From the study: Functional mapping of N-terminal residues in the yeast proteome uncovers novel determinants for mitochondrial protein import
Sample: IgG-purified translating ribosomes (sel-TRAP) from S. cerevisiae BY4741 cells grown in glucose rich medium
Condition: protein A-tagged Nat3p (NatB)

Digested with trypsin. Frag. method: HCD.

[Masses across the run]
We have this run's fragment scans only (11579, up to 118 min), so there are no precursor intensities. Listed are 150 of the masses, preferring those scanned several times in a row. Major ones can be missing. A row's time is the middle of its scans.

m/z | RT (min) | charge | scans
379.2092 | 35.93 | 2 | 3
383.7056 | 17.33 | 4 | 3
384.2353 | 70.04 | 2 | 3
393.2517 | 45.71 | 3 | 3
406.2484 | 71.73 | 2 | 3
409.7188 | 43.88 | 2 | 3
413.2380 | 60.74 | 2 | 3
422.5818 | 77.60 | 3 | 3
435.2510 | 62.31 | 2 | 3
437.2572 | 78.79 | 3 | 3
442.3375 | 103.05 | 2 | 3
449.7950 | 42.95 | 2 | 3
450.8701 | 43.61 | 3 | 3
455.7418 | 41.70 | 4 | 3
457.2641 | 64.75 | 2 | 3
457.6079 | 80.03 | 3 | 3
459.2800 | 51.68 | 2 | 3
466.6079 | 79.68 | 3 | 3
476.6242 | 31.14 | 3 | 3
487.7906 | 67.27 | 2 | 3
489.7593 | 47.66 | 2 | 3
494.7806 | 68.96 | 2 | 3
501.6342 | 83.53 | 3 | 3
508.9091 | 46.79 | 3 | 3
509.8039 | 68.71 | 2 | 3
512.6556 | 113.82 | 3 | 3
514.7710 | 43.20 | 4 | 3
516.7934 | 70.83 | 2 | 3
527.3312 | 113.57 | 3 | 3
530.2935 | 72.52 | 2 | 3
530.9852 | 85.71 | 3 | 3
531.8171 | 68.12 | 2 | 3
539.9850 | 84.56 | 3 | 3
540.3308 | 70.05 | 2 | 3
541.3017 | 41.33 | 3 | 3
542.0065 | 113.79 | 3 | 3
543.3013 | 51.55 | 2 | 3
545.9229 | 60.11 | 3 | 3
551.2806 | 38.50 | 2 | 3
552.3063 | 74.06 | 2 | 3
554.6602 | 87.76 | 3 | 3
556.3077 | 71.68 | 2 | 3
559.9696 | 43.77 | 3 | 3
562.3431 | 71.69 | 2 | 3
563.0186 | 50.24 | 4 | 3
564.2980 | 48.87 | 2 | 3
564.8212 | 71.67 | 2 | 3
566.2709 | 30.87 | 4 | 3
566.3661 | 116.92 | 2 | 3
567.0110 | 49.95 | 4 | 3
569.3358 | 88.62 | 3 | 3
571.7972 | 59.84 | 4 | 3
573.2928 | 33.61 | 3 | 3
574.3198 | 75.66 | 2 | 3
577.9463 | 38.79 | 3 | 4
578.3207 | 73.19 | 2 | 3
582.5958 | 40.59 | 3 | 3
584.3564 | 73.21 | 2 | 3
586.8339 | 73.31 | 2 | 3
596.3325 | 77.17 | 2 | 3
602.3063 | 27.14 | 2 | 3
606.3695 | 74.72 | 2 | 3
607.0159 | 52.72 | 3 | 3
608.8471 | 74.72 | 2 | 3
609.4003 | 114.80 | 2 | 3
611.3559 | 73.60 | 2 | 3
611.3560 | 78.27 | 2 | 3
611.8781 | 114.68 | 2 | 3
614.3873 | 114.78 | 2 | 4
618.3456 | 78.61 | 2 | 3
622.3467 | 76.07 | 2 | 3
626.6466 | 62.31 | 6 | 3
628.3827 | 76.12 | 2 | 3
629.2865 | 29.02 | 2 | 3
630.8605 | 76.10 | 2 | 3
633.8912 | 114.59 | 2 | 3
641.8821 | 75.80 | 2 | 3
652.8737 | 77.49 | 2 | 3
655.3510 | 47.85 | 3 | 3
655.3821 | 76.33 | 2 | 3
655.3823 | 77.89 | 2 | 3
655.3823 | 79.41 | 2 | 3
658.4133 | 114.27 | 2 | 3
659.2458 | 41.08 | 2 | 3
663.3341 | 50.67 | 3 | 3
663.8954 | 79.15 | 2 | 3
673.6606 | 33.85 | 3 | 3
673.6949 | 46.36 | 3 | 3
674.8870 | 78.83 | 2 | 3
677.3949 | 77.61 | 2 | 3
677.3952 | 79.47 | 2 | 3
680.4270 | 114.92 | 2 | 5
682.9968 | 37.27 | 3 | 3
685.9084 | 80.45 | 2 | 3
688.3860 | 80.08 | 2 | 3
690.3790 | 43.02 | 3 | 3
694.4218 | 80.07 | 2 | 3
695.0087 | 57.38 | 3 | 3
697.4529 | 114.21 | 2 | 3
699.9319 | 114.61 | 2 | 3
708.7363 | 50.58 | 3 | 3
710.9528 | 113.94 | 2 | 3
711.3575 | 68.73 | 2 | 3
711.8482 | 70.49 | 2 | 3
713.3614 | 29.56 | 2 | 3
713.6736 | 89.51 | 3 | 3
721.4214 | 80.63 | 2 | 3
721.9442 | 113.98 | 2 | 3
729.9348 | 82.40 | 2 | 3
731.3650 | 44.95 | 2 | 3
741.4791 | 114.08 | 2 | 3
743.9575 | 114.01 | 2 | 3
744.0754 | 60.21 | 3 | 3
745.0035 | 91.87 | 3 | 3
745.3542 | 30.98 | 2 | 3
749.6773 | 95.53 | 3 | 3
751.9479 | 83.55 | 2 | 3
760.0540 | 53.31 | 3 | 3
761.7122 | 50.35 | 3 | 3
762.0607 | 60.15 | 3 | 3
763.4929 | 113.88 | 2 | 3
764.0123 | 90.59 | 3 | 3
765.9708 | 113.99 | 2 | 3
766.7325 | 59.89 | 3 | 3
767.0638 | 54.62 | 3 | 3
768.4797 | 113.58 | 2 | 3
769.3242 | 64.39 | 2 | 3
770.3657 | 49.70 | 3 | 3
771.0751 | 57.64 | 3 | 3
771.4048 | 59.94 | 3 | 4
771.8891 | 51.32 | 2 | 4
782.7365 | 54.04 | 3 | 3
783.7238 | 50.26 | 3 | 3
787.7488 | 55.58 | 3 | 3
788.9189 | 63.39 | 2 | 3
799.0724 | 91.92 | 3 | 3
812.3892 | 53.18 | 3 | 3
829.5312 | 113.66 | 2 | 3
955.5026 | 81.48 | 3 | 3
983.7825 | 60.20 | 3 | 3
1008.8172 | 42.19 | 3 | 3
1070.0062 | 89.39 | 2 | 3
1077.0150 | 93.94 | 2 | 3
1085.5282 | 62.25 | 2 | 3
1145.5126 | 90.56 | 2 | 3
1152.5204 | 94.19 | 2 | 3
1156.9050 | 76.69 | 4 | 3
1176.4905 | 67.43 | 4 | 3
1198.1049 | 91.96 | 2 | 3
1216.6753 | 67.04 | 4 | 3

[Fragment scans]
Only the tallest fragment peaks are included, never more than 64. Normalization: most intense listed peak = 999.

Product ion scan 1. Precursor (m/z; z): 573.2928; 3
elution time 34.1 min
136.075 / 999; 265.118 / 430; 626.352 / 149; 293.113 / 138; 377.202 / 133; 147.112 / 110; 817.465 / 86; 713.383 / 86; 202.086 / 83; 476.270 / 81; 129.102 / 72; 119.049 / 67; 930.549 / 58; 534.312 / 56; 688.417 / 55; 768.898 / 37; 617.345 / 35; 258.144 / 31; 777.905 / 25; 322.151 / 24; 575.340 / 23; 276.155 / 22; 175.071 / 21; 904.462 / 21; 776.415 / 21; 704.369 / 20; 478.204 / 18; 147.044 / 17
Labelled peaks: 147.112 y(1)+, 276.155 y(2)+, 377.202 y(3)+, 476.270 y(4)+, 575.340 y(5)+, 688.417 y(6)+, 817.465 y(7)+, 930.549 y(8)+, 534.312 y(9)++, 626.352 y(11)++, 713.383 y(13)++, 777.905 y(14)++, 293.113 b(2)+, 129.102 y(1)-H2O+, 258.144 y(2)-H2O+, 617.345 y(11)-H2O++, 704.369 y(13)-H2O++, 768.898 y(14)-H2O++, 265.118 a(2)+, 175.071 int SS, 322.151 int PSH, 136.075 immonium Y
Candidate: YESSPSHIELVVTEK (confidence 99%)
From: Large ribosomal subunit protein uL22A (RPL17A, P05740) (or a close relative)

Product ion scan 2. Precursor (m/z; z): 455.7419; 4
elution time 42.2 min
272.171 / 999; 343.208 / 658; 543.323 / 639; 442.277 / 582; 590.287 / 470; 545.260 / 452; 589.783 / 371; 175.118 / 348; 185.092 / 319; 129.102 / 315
Labelled peaks: 175.118 y(1)+, 272.171 y(2)+, 343.208 y(3)+, 442.277 y(4)+, 543.323 y(5)+, 589.783 b(10)++, 185.092 b(2)-H2O+, 545.260 b(9)-H2O++, 590.287 b(10)++ isotope
Candidate: TTEWHTHITAVTVAPR (confidence 90%)
From: N-terminal acetyltransferase B complex catalytic subunit NAT3 (NAT3, Q06504)

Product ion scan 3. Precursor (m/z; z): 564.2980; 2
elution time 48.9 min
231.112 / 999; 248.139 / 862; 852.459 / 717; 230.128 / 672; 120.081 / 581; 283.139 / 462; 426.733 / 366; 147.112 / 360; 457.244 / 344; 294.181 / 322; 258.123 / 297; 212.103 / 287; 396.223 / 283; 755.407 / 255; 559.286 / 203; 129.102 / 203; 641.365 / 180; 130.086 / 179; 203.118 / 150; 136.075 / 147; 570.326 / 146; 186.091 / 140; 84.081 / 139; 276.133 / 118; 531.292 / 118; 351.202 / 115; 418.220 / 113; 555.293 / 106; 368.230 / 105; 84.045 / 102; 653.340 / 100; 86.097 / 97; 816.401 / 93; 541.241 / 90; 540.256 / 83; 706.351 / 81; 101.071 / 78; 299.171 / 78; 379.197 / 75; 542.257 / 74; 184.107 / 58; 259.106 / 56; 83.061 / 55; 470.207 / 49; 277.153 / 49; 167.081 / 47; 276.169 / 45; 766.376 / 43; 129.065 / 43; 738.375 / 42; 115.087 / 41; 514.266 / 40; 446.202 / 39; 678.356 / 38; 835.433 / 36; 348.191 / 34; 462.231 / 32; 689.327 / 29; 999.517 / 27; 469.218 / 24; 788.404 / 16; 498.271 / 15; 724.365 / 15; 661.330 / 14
Labelled peaks: 147.112 y(1)+, 294.181 y(2)+, 457.244 y(3)+, 570.326 y(4)+, 641.365 y(5)+, 755.407 y(6)+, 852.459 y(7)+, 426.733 y(7)++, 276.133 b(2)+, 129.102 y(1)-H2O+, 130.086 y(1)-NH3+, 276.169 y(2)-H2O+, 277.153 y(2)-NH3+, 738.375 y(6)-NH3+, 835.433 y(7)-NH3+, 418.220 y(7)-NH3++, 258.123 b(2)-H2O+, 259.106 b(2)-NH3+, 469.218 b(4)-H2O+, 470.207 b(4)-NH3+, 540.256 b(5)-H2O+, 541.241 b(5)-NH3+, 653.340 b(6)-H2O+, 816.401 b(7)-H2O+, 101.071 a(1)+, 248.139 a(2)+, 555.293 precursor-H2O++, 184.107 int PN-CO, 212.103 int PN, 283.139 int PNA, 299.171 int NAL, 348.191 int ALY, 396.223 int PNAL, 462.231 int NALY, 559.286 int PNALY, 706.351 int PNALYF, 84.045 immonium Q-NH3, 84.081 immonium K-NH3, 86.097 immonium L/I, 120.081 immonium F, 136.075 immonium Y
Candidate: QFPNALYFK (confidence 99%)
From: N-terminal acetyltransferase B complex subunit MDM20 (MDM20, Q12387)

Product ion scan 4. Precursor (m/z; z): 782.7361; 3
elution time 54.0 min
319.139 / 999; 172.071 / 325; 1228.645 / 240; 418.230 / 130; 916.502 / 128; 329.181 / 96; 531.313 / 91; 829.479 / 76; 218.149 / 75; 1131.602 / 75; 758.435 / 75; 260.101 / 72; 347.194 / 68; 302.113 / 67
Labelled peaks: 218.149 y(2)+, 347.194 y(3)+, 418.230 y(4)+, 531.313 y(5)+, 758.435 y(7)+, 829.479 y(8)+, 916.502 y(9)+, 1131.602 y(11)+, 1228.645 y(12)+, 172.071 b(2)+, 319.139 b(3)+, 329.181 y(3)-H2O+, 302.113 b(3)-NH3+
Candidate: NGFIQSLKDDPSQSANLLAEAK (confidence 99%)
From: Immunoglobulin G-binding protein A (spa, P38507, Staphylococcus aureus), a common contaminant

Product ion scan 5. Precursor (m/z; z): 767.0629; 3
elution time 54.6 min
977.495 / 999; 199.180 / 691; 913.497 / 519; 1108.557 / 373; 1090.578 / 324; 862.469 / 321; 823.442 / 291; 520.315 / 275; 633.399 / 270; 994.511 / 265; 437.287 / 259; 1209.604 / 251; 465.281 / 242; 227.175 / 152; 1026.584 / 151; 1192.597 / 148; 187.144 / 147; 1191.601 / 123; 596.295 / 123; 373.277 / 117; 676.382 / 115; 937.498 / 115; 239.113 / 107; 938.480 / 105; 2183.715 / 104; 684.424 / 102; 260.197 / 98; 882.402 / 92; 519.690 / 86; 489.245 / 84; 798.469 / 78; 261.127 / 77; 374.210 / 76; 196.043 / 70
Labelled peaks: 260.197 y(2)+, 373.277 y(3)+, 187.144 y(3)++, 520.315 y(4)+, 633.399 y(5)+, 862.469 y(7)+, 977.495 y(8)+, 489.245 y(8)++, 1090.578 y(9)+, 227.175 b(2)+, 465.281 b(4)+, 676.382 b(6)+, 823.442 b(7)+, 937.498 b(8)+, 994.511 b(9)+, 1108.557 b(10)+, 1209.604 b(11)+, 684.424 y(6)-CH4SO+, 798.469 y(7)-CH4SO+, 913.497 y(8)-CH4SO+, 1026.584 y(9)-CH4SO+, 1191.601 b(11)-H2O+, 596.295 b(11)-H2O++, 199.180 a(2)+, 437.287 a(4)+, 239.113 int TH, 261.127 int IM(ox), 374.210 int IM(ox)L, 1192.597 b(11)-H2O+ isotope
Candidate: IITHPNFNGNTLDNDIM(ox)LIK (confidence 99%)
From: Trypsin (P00761, Sus scrofa), a common contaminant

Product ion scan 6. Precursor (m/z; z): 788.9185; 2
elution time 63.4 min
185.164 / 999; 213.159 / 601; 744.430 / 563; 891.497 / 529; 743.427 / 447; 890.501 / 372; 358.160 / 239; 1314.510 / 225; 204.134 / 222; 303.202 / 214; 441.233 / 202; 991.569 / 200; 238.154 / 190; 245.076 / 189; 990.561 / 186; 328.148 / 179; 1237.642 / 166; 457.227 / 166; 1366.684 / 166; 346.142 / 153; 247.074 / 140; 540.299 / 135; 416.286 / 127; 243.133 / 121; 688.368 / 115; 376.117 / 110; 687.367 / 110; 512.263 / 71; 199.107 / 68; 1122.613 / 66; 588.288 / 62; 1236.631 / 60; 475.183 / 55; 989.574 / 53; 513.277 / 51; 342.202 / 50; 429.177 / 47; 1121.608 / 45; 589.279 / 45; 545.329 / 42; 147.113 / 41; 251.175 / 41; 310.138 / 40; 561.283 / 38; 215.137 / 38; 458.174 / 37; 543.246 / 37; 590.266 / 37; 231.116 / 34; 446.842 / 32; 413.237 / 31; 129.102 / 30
Labelled peaks: 147.113 y(1)+, 204.134 y(2)+, 303.202 y(3)+, 416.286 y(4)+, 545.329 y(5)+, 743.427 y(7)+, 890.501 y(8)+, 989.574 y(9)+, 213.159 b(2)+, 342.202 b(3)+, 457.227 b(4)+, 129.102 y(1)-H2O+, 185.164 a(2)+, 199.107 int PT, 215.137 int LE-CO, 231.116 int MV, 243.133 int LE, 245.076 int ED, 247.074 int DM, 310.138 int PTE-H2O, 328.148 int PTE, 346.142 int DMV, 358.160 int LED, 376.117 int EDM, 441.233 int PTEI, 475.183 int EDMV, 540.299 int PTEIV
Candidate: VLEDMVFPTEIVGK (confidence 99%)
From: Small ribosomal subunit protein eS7B (RPS7B, P48164)

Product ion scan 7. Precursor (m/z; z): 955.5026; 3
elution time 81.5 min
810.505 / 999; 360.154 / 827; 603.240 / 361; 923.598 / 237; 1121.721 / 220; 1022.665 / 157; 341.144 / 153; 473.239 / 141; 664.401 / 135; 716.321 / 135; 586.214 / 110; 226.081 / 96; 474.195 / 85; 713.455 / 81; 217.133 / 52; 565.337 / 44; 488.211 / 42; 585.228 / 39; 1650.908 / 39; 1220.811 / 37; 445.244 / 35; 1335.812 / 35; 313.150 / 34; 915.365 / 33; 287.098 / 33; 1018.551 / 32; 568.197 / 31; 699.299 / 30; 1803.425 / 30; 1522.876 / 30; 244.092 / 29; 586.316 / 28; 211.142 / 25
Labelled peaks: 713.455 y(6)+, 810.505 y(7)+, 923.598 y(8)+, 1022.665 y(9)+, 1121.721 y(10)+, 1220.811 y(11)+, 1335.812 y(12)+, 1650.908 y(15)+, 1018.551 y(19)++, 244.092 b(2)+, 341.144 b(3)+, 488.211 b(4)+, 603.240 b(5)+, 716.321 b(6)+, 226.081 b(2)-H2O+, 585.228 b(5)-H2O+, 586.214 b(5)-NH3+, 699.299 b(6)-NH3+, 313.150 a(3)+, 211.142 int LP, 287.098 int GND, 360.154 int PFD, 473.239 int PFDL, 474.195 int NPFD, 664.401 int PPKEIV
Candidate: (ac)-SNPFDLLGNDVEDADVVVLPPKEIVK (confidence 99%)
From: Suppressor protein STM1 (STM1, P39015)

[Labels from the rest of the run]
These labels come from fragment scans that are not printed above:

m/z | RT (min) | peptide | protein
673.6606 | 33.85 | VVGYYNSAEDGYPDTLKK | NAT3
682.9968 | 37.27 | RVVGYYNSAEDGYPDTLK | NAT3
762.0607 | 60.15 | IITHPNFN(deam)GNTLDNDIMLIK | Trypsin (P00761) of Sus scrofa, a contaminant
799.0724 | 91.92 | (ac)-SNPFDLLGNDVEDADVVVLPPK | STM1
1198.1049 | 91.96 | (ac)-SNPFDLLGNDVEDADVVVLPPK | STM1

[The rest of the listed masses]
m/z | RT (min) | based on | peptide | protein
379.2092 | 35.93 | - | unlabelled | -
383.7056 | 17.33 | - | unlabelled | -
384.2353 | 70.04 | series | probably an ethoxylated polymer, one of a series 44.026 Da apart in neutral mass | -
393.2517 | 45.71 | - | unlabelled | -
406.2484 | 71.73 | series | probably an ethoxylated polymer, one of a series 44.026 Da apart in neutral mass | -
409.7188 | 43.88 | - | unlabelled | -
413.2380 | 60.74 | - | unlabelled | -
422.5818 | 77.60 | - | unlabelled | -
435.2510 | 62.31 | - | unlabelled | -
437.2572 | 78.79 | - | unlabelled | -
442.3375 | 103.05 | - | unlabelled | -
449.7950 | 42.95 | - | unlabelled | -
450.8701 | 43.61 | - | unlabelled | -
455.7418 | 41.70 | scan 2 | TTEWHTHITAVTVAPR | NAT3
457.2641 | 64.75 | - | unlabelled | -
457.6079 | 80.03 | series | probably an ethoxylated polymer, one of a series 44.026 Da apart in neutral mass | -
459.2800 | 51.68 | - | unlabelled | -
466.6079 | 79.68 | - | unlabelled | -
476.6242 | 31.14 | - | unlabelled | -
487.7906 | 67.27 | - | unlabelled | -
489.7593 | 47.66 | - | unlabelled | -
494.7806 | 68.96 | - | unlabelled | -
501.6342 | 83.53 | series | probably an ethoxylated polymer, one of a series 44.026 Da apart in neutral mass | -
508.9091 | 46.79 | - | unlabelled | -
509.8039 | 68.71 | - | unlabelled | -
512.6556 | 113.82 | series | probably an ethoxylated polymer, one of a series 44.026 Da apart in neutral mass | -
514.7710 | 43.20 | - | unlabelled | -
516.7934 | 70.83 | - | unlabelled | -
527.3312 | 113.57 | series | probably an ethoxylated polymer, one of a series 44.026 Da apart in neutral mass | -
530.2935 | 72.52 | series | probably an ethoxylated polymer, one of a series 44.026 Da apart in neutral mass | -
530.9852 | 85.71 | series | probably an ethoxylated polymer, one of a series 44.026 Da apart in neutral mass | -
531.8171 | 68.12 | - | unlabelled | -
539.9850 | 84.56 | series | probably an ethoxylated polymer, one of a series 44.026 Da apart in neutral mass | -
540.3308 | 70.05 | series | probably an ethoxylated polymer, one of a series 44.026 Da apart in neutral mass | -
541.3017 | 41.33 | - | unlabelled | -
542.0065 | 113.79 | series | probably an ethoxylated polymer, one of a series 44.026 Da apart in neutral mass | -
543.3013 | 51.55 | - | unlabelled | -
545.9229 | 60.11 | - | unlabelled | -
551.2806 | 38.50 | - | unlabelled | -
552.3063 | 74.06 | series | probably an ethoxylated polymer, one of a series 44.026 Da apart in neutral mass | -
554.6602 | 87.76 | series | probably an ethoxylated polymer, one of a series 44.026 Da apart in neutral mass | -
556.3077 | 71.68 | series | probably an ethoxylated polymer, one of a series 44.026 Da apart in neutral mass | -
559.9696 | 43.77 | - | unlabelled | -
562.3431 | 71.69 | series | probably an ethoxylated polymer, one of a series 44.026 Da apart in neutral mass | -
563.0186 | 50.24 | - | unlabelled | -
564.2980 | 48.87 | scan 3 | QFPNALYFK | MDM20
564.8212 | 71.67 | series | probably an ethoxylated polymer, one of a series 44.026 Da apart in neutral mass | -
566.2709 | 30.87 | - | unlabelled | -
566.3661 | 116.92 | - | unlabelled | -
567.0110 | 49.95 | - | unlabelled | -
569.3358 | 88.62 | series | probably an ethoxylated polymer, one of a series 44.026 Da apart in neutral mass | -
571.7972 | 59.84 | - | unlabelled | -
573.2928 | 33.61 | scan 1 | YESSPSHIELVVTEK | RPL17A (or a close relative)
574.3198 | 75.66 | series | probably an ethoxylated polymer, one of a series 44.026 Da apart in neutral mass | -
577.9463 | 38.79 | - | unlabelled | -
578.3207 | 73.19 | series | probably an ethoxylated polymer, one of a series 44.026 Da apart in neutral mass | -
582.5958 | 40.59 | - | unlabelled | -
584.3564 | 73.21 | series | probably an ethoxylated polymer, one of a series 44.026 Da apart in neutral mass | -
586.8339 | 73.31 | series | probably an ethoxylated polymer, one of a series 44.026 Da apart in neutral mass | -
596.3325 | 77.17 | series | probably an ethoxylated polymer, one of a series 44.026 Da apart in neutral mass | -
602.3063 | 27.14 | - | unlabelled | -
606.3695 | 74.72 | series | probably an ethoxylated polymer, one of a series 44.026 Da apart in neutral mass | -
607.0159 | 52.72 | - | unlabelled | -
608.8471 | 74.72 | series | probably an ethoxylated polymer, one of a series 44.026 Da apart in neutral mass | -
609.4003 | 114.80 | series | probably an ethoxylated polymer, one of a series 44.026 Da apart in neutral mass | -
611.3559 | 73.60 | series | probably an ethoxylated polymer, one of a series 44.026 Da apart in neutral mass | -
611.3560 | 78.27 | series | probably an ethoxylated polymer, one of a series 44.026 Da apart in neutral mass | -
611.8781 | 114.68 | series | probably an ethoxylated polymer, one of a series 44.026 Da apart in neutral mass | -
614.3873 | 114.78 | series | probably an ethoxylated polymer, one of a series 44.026 Da apart in neutral mass | -
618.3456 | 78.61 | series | probably an ethoxylated polymer, one of a series 44.026 Da apart in neutral mass | -
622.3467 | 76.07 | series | probably an ethoxylated polymer, one of a series 44.026 Da apart in neutral mass | -
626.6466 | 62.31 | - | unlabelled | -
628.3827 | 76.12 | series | probably an ethoxylated polymer, one of a series 44.026 Da apart in neutral mass | -
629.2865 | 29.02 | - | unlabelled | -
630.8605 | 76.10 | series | probably an ethoxylated polymer, one of a series 44.026 Da apart in neutral mass | -
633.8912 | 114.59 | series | probably an ethoxylated polymer, one of a series 44.026 Da apart in neutral mass | -
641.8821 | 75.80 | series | probably an ethoxylated polymer, one of a series 44.026 Da apart in neutral mass | -
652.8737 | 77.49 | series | probably an ethoxylated polymer, one of a series 44.026 Da apart in neutral mass | -
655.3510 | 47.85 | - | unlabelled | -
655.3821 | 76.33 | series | probably an ethoxylated polymer, one of a series 44.026 Da apart in neutral mass | -
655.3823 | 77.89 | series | probably an ethoxylated polymer, one of a series 44.026 Da apart in neutral mass | -
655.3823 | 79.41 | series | probably an ethoxylated polymer, one of a series 44.026 Da apart in neutral mass | -
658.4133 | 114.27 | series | probably an ethoxylated polymer, one of a series 44.026 Da apart in neutral mass | -
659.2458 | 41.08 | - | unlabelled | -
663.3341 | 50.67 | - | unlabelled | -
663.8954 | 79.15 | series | probably an ethoxylated polymer, one of a series 44.026 Da apart in neutral mass | -
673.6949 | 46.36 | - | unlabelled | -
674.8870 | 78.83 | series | probably an ethoxylated polymer, one of a series 44.026 Da apart in neutral mass | -
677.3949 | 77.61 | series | probably an ethoxylated polymer, one of a series 44.026 Da apart in neutral mass | -
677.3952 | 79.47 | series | probably an ethoxylated polymer, one of a series 44.026 Da apart in neutral mass | -
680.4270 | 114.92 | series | probably an ethoxylated polymer, one of a series 44.026 Da apart in neutral mass | -
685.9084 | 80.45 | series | probably an ethoxylated polymer, one of a series 44.026 Da apart in neutral mass | -
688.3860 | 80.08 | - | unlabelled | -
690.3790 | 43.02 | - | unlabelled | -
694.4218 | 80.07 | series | probably an ethoxylated polymer, one of a series 44.026 Da apart in neutral mass | -
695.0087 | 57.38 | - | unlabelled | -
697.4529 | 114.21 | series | probably an ethoxylated polymer, one of a series 44.026 Da apart in neutral mass | -
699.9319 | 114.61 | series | probably an ethoxylated polymer, one of a series 44.026 Da apart in neutral mass | -
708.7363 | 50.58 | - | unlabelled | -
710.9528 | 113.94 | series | probably an ethoxylated polymer, one of a series 44.026 Da apart in neutral mass | -
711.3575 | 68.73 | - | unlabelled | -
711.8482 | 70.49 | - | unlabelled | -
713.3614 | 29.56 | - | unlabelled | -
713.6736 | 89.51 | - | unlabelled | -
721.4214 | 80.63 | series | probably an ethoxylated polymer, one of a series 44.026 Da apart in neutral mass | -
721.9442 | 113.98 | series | probably an ethoxylated polymer, one of a series 44.026 Da apart in neutral mass | -
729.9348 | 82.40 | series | probably an ethoxylated polymer, one of a series 44.026 Da apart in neutral mass | -
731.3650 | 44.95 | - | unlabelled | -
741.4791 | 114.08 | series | probably an ethoxylated polymer, one of a series 44.026 Da apart in neutral mass | -
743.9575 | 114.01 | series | probably an ethoxylated polymer, one of a series 44.026 Da apart in neutral mass | -
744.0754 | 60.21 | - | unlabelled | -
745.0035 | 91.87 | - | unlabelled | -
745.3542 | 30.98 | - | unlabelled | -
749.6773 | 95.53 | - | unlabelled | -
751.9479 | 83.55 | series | probably an ethoxylated polymer, one of a series 44.026 Da apart in neutral mass | -
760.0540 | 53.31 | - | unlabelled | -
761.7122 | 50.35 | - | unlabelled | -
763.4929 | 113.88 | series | probably an ethoxylated polymer, one of a series 44.026 Da apart in neutral mass | -
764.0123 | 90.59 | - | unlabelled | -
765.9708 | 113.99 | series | probably an ethoxylated polymer, one of a series 44.026 Da apart in neutral mass | -
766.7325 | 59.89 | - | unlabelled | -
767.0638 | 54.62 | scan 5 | IITHPNFNGNTLDNDIM(ox)LIK | Trypsin (P00761) of Sus scrofa, a contaminant
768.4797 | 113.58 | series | probably an ethoxylated polymer, one of a series 44.026 Da apart in neutral mass | -
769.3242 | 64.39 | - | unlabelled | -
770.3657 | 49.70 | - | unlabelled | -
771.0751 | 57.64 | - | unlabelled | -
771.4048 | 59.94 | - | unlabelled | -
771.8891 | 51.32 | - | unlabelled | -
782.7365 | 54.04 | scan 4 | NGFIQSLKDDPSQSANLLAEAK | spa of Staphylococcus aureus, a contaminant
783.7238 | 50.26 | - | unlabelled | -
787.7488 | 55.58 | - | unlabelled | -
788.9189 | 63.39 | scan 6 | VLEDMVFPTEIVGK | RPS7B
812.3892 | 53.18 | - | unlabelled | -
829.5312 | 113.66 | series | probably an ethoxylated polymer, one of a series 44.026 Da apart in neutral mass | -
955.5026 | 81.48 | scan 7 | (ac)-SNPFDLLGNDVEDADVVVLPPKEIVK | STM1
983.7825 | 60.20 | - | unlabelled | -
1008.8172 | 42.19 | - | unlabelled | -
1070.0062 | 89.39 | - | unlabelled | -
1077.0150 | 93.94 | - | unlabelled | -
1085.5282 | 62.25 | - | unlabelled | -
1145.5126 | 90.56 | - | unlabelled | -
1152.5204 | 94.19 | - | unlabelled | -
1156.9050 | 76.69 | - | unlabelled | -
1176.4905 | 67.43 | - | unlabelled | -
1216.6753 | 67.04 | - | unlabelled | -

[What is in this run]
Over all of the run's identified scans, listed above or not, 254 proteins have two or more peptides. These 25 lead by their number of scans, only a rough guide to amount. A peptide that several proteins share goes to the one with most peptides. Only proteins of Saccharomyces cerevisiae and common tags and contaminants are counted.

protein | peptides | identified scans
N-terminal acetyltransferase B complex subunit MDM20 (MDM20, Q12387) | 30 | 64
Trypsin (P00761, Sus scrofa), a common contaminant | 13 | 44
Large ribosomal subunit protein uL4A (RPL4A, P10664) | 12 | 44
Large ribosomal subunit protein uL3 (RPL3, P14126) | 6 | 29
Nuclear segregation protein BFR1 (BFR1, P38934) | 12 | 28
Ribosome-associated molecular chaperone SSB2 (SSB2, P40150) | 16 | 27
Small ribosomal subunit protein eS1A (RPS1A, P33442) | 11 | 27
Small ribosomal subunit protein RACK1 (ASC1, P38011) | 16 | 25
rRNA biogenesis protein RRP5 (RRP5, Q05022) | 22 | 24
Small ribosomal subunit protein eS8A (RPS8A, P0CX39) | 4 | 24
Polyadenylate-binding protein, cytoplasmic and nuclear (PAB1, P04147) | 14 | 22
Large ribosomal subunit protein uL22A (RPL17A, P05740) | 5 | 22
Large ribosomal subunit protein uL15 (RPL28, P02406) | 5 | 21
Large ribosomal subunit protein eL32 (RPL32, P38061) | 4 | 21
Heat shock protein SSA2 (SSA2, P10592) | 11 | 20
Large ribosomal subunit protein uL30A (RPL7A, P05737) (or a close relative) | 7 | 20
Small ribosomal subunit protein uS13A (RPS18A, P0CX55) | 7 | 20
Nuclear localization sequence-binding protein (NSR1, P27476) | 10 | 19
Large ribosomal subunit protein eL24A (RPL24A, P04449) | 4 | 18
Protein SCP160 (SCP160, P06105) | 13 | 17
Immunoglobulin G-binding protein A (spa, P38507, Staphylococcus aureus), a common contaminant | 11 | 17
Small ribosomal subunit protein uS15 (RPS13, P05756) | 8 | 17
Large ribosomal subunit protein uL10 (RPP0, P05317) | 8 | 17
Small ribosomal subunit protein uS3 (RPS3, P05750) | 10 | 16
Nucleolar protein 58 (NOP58, Q12499) | 8 | 16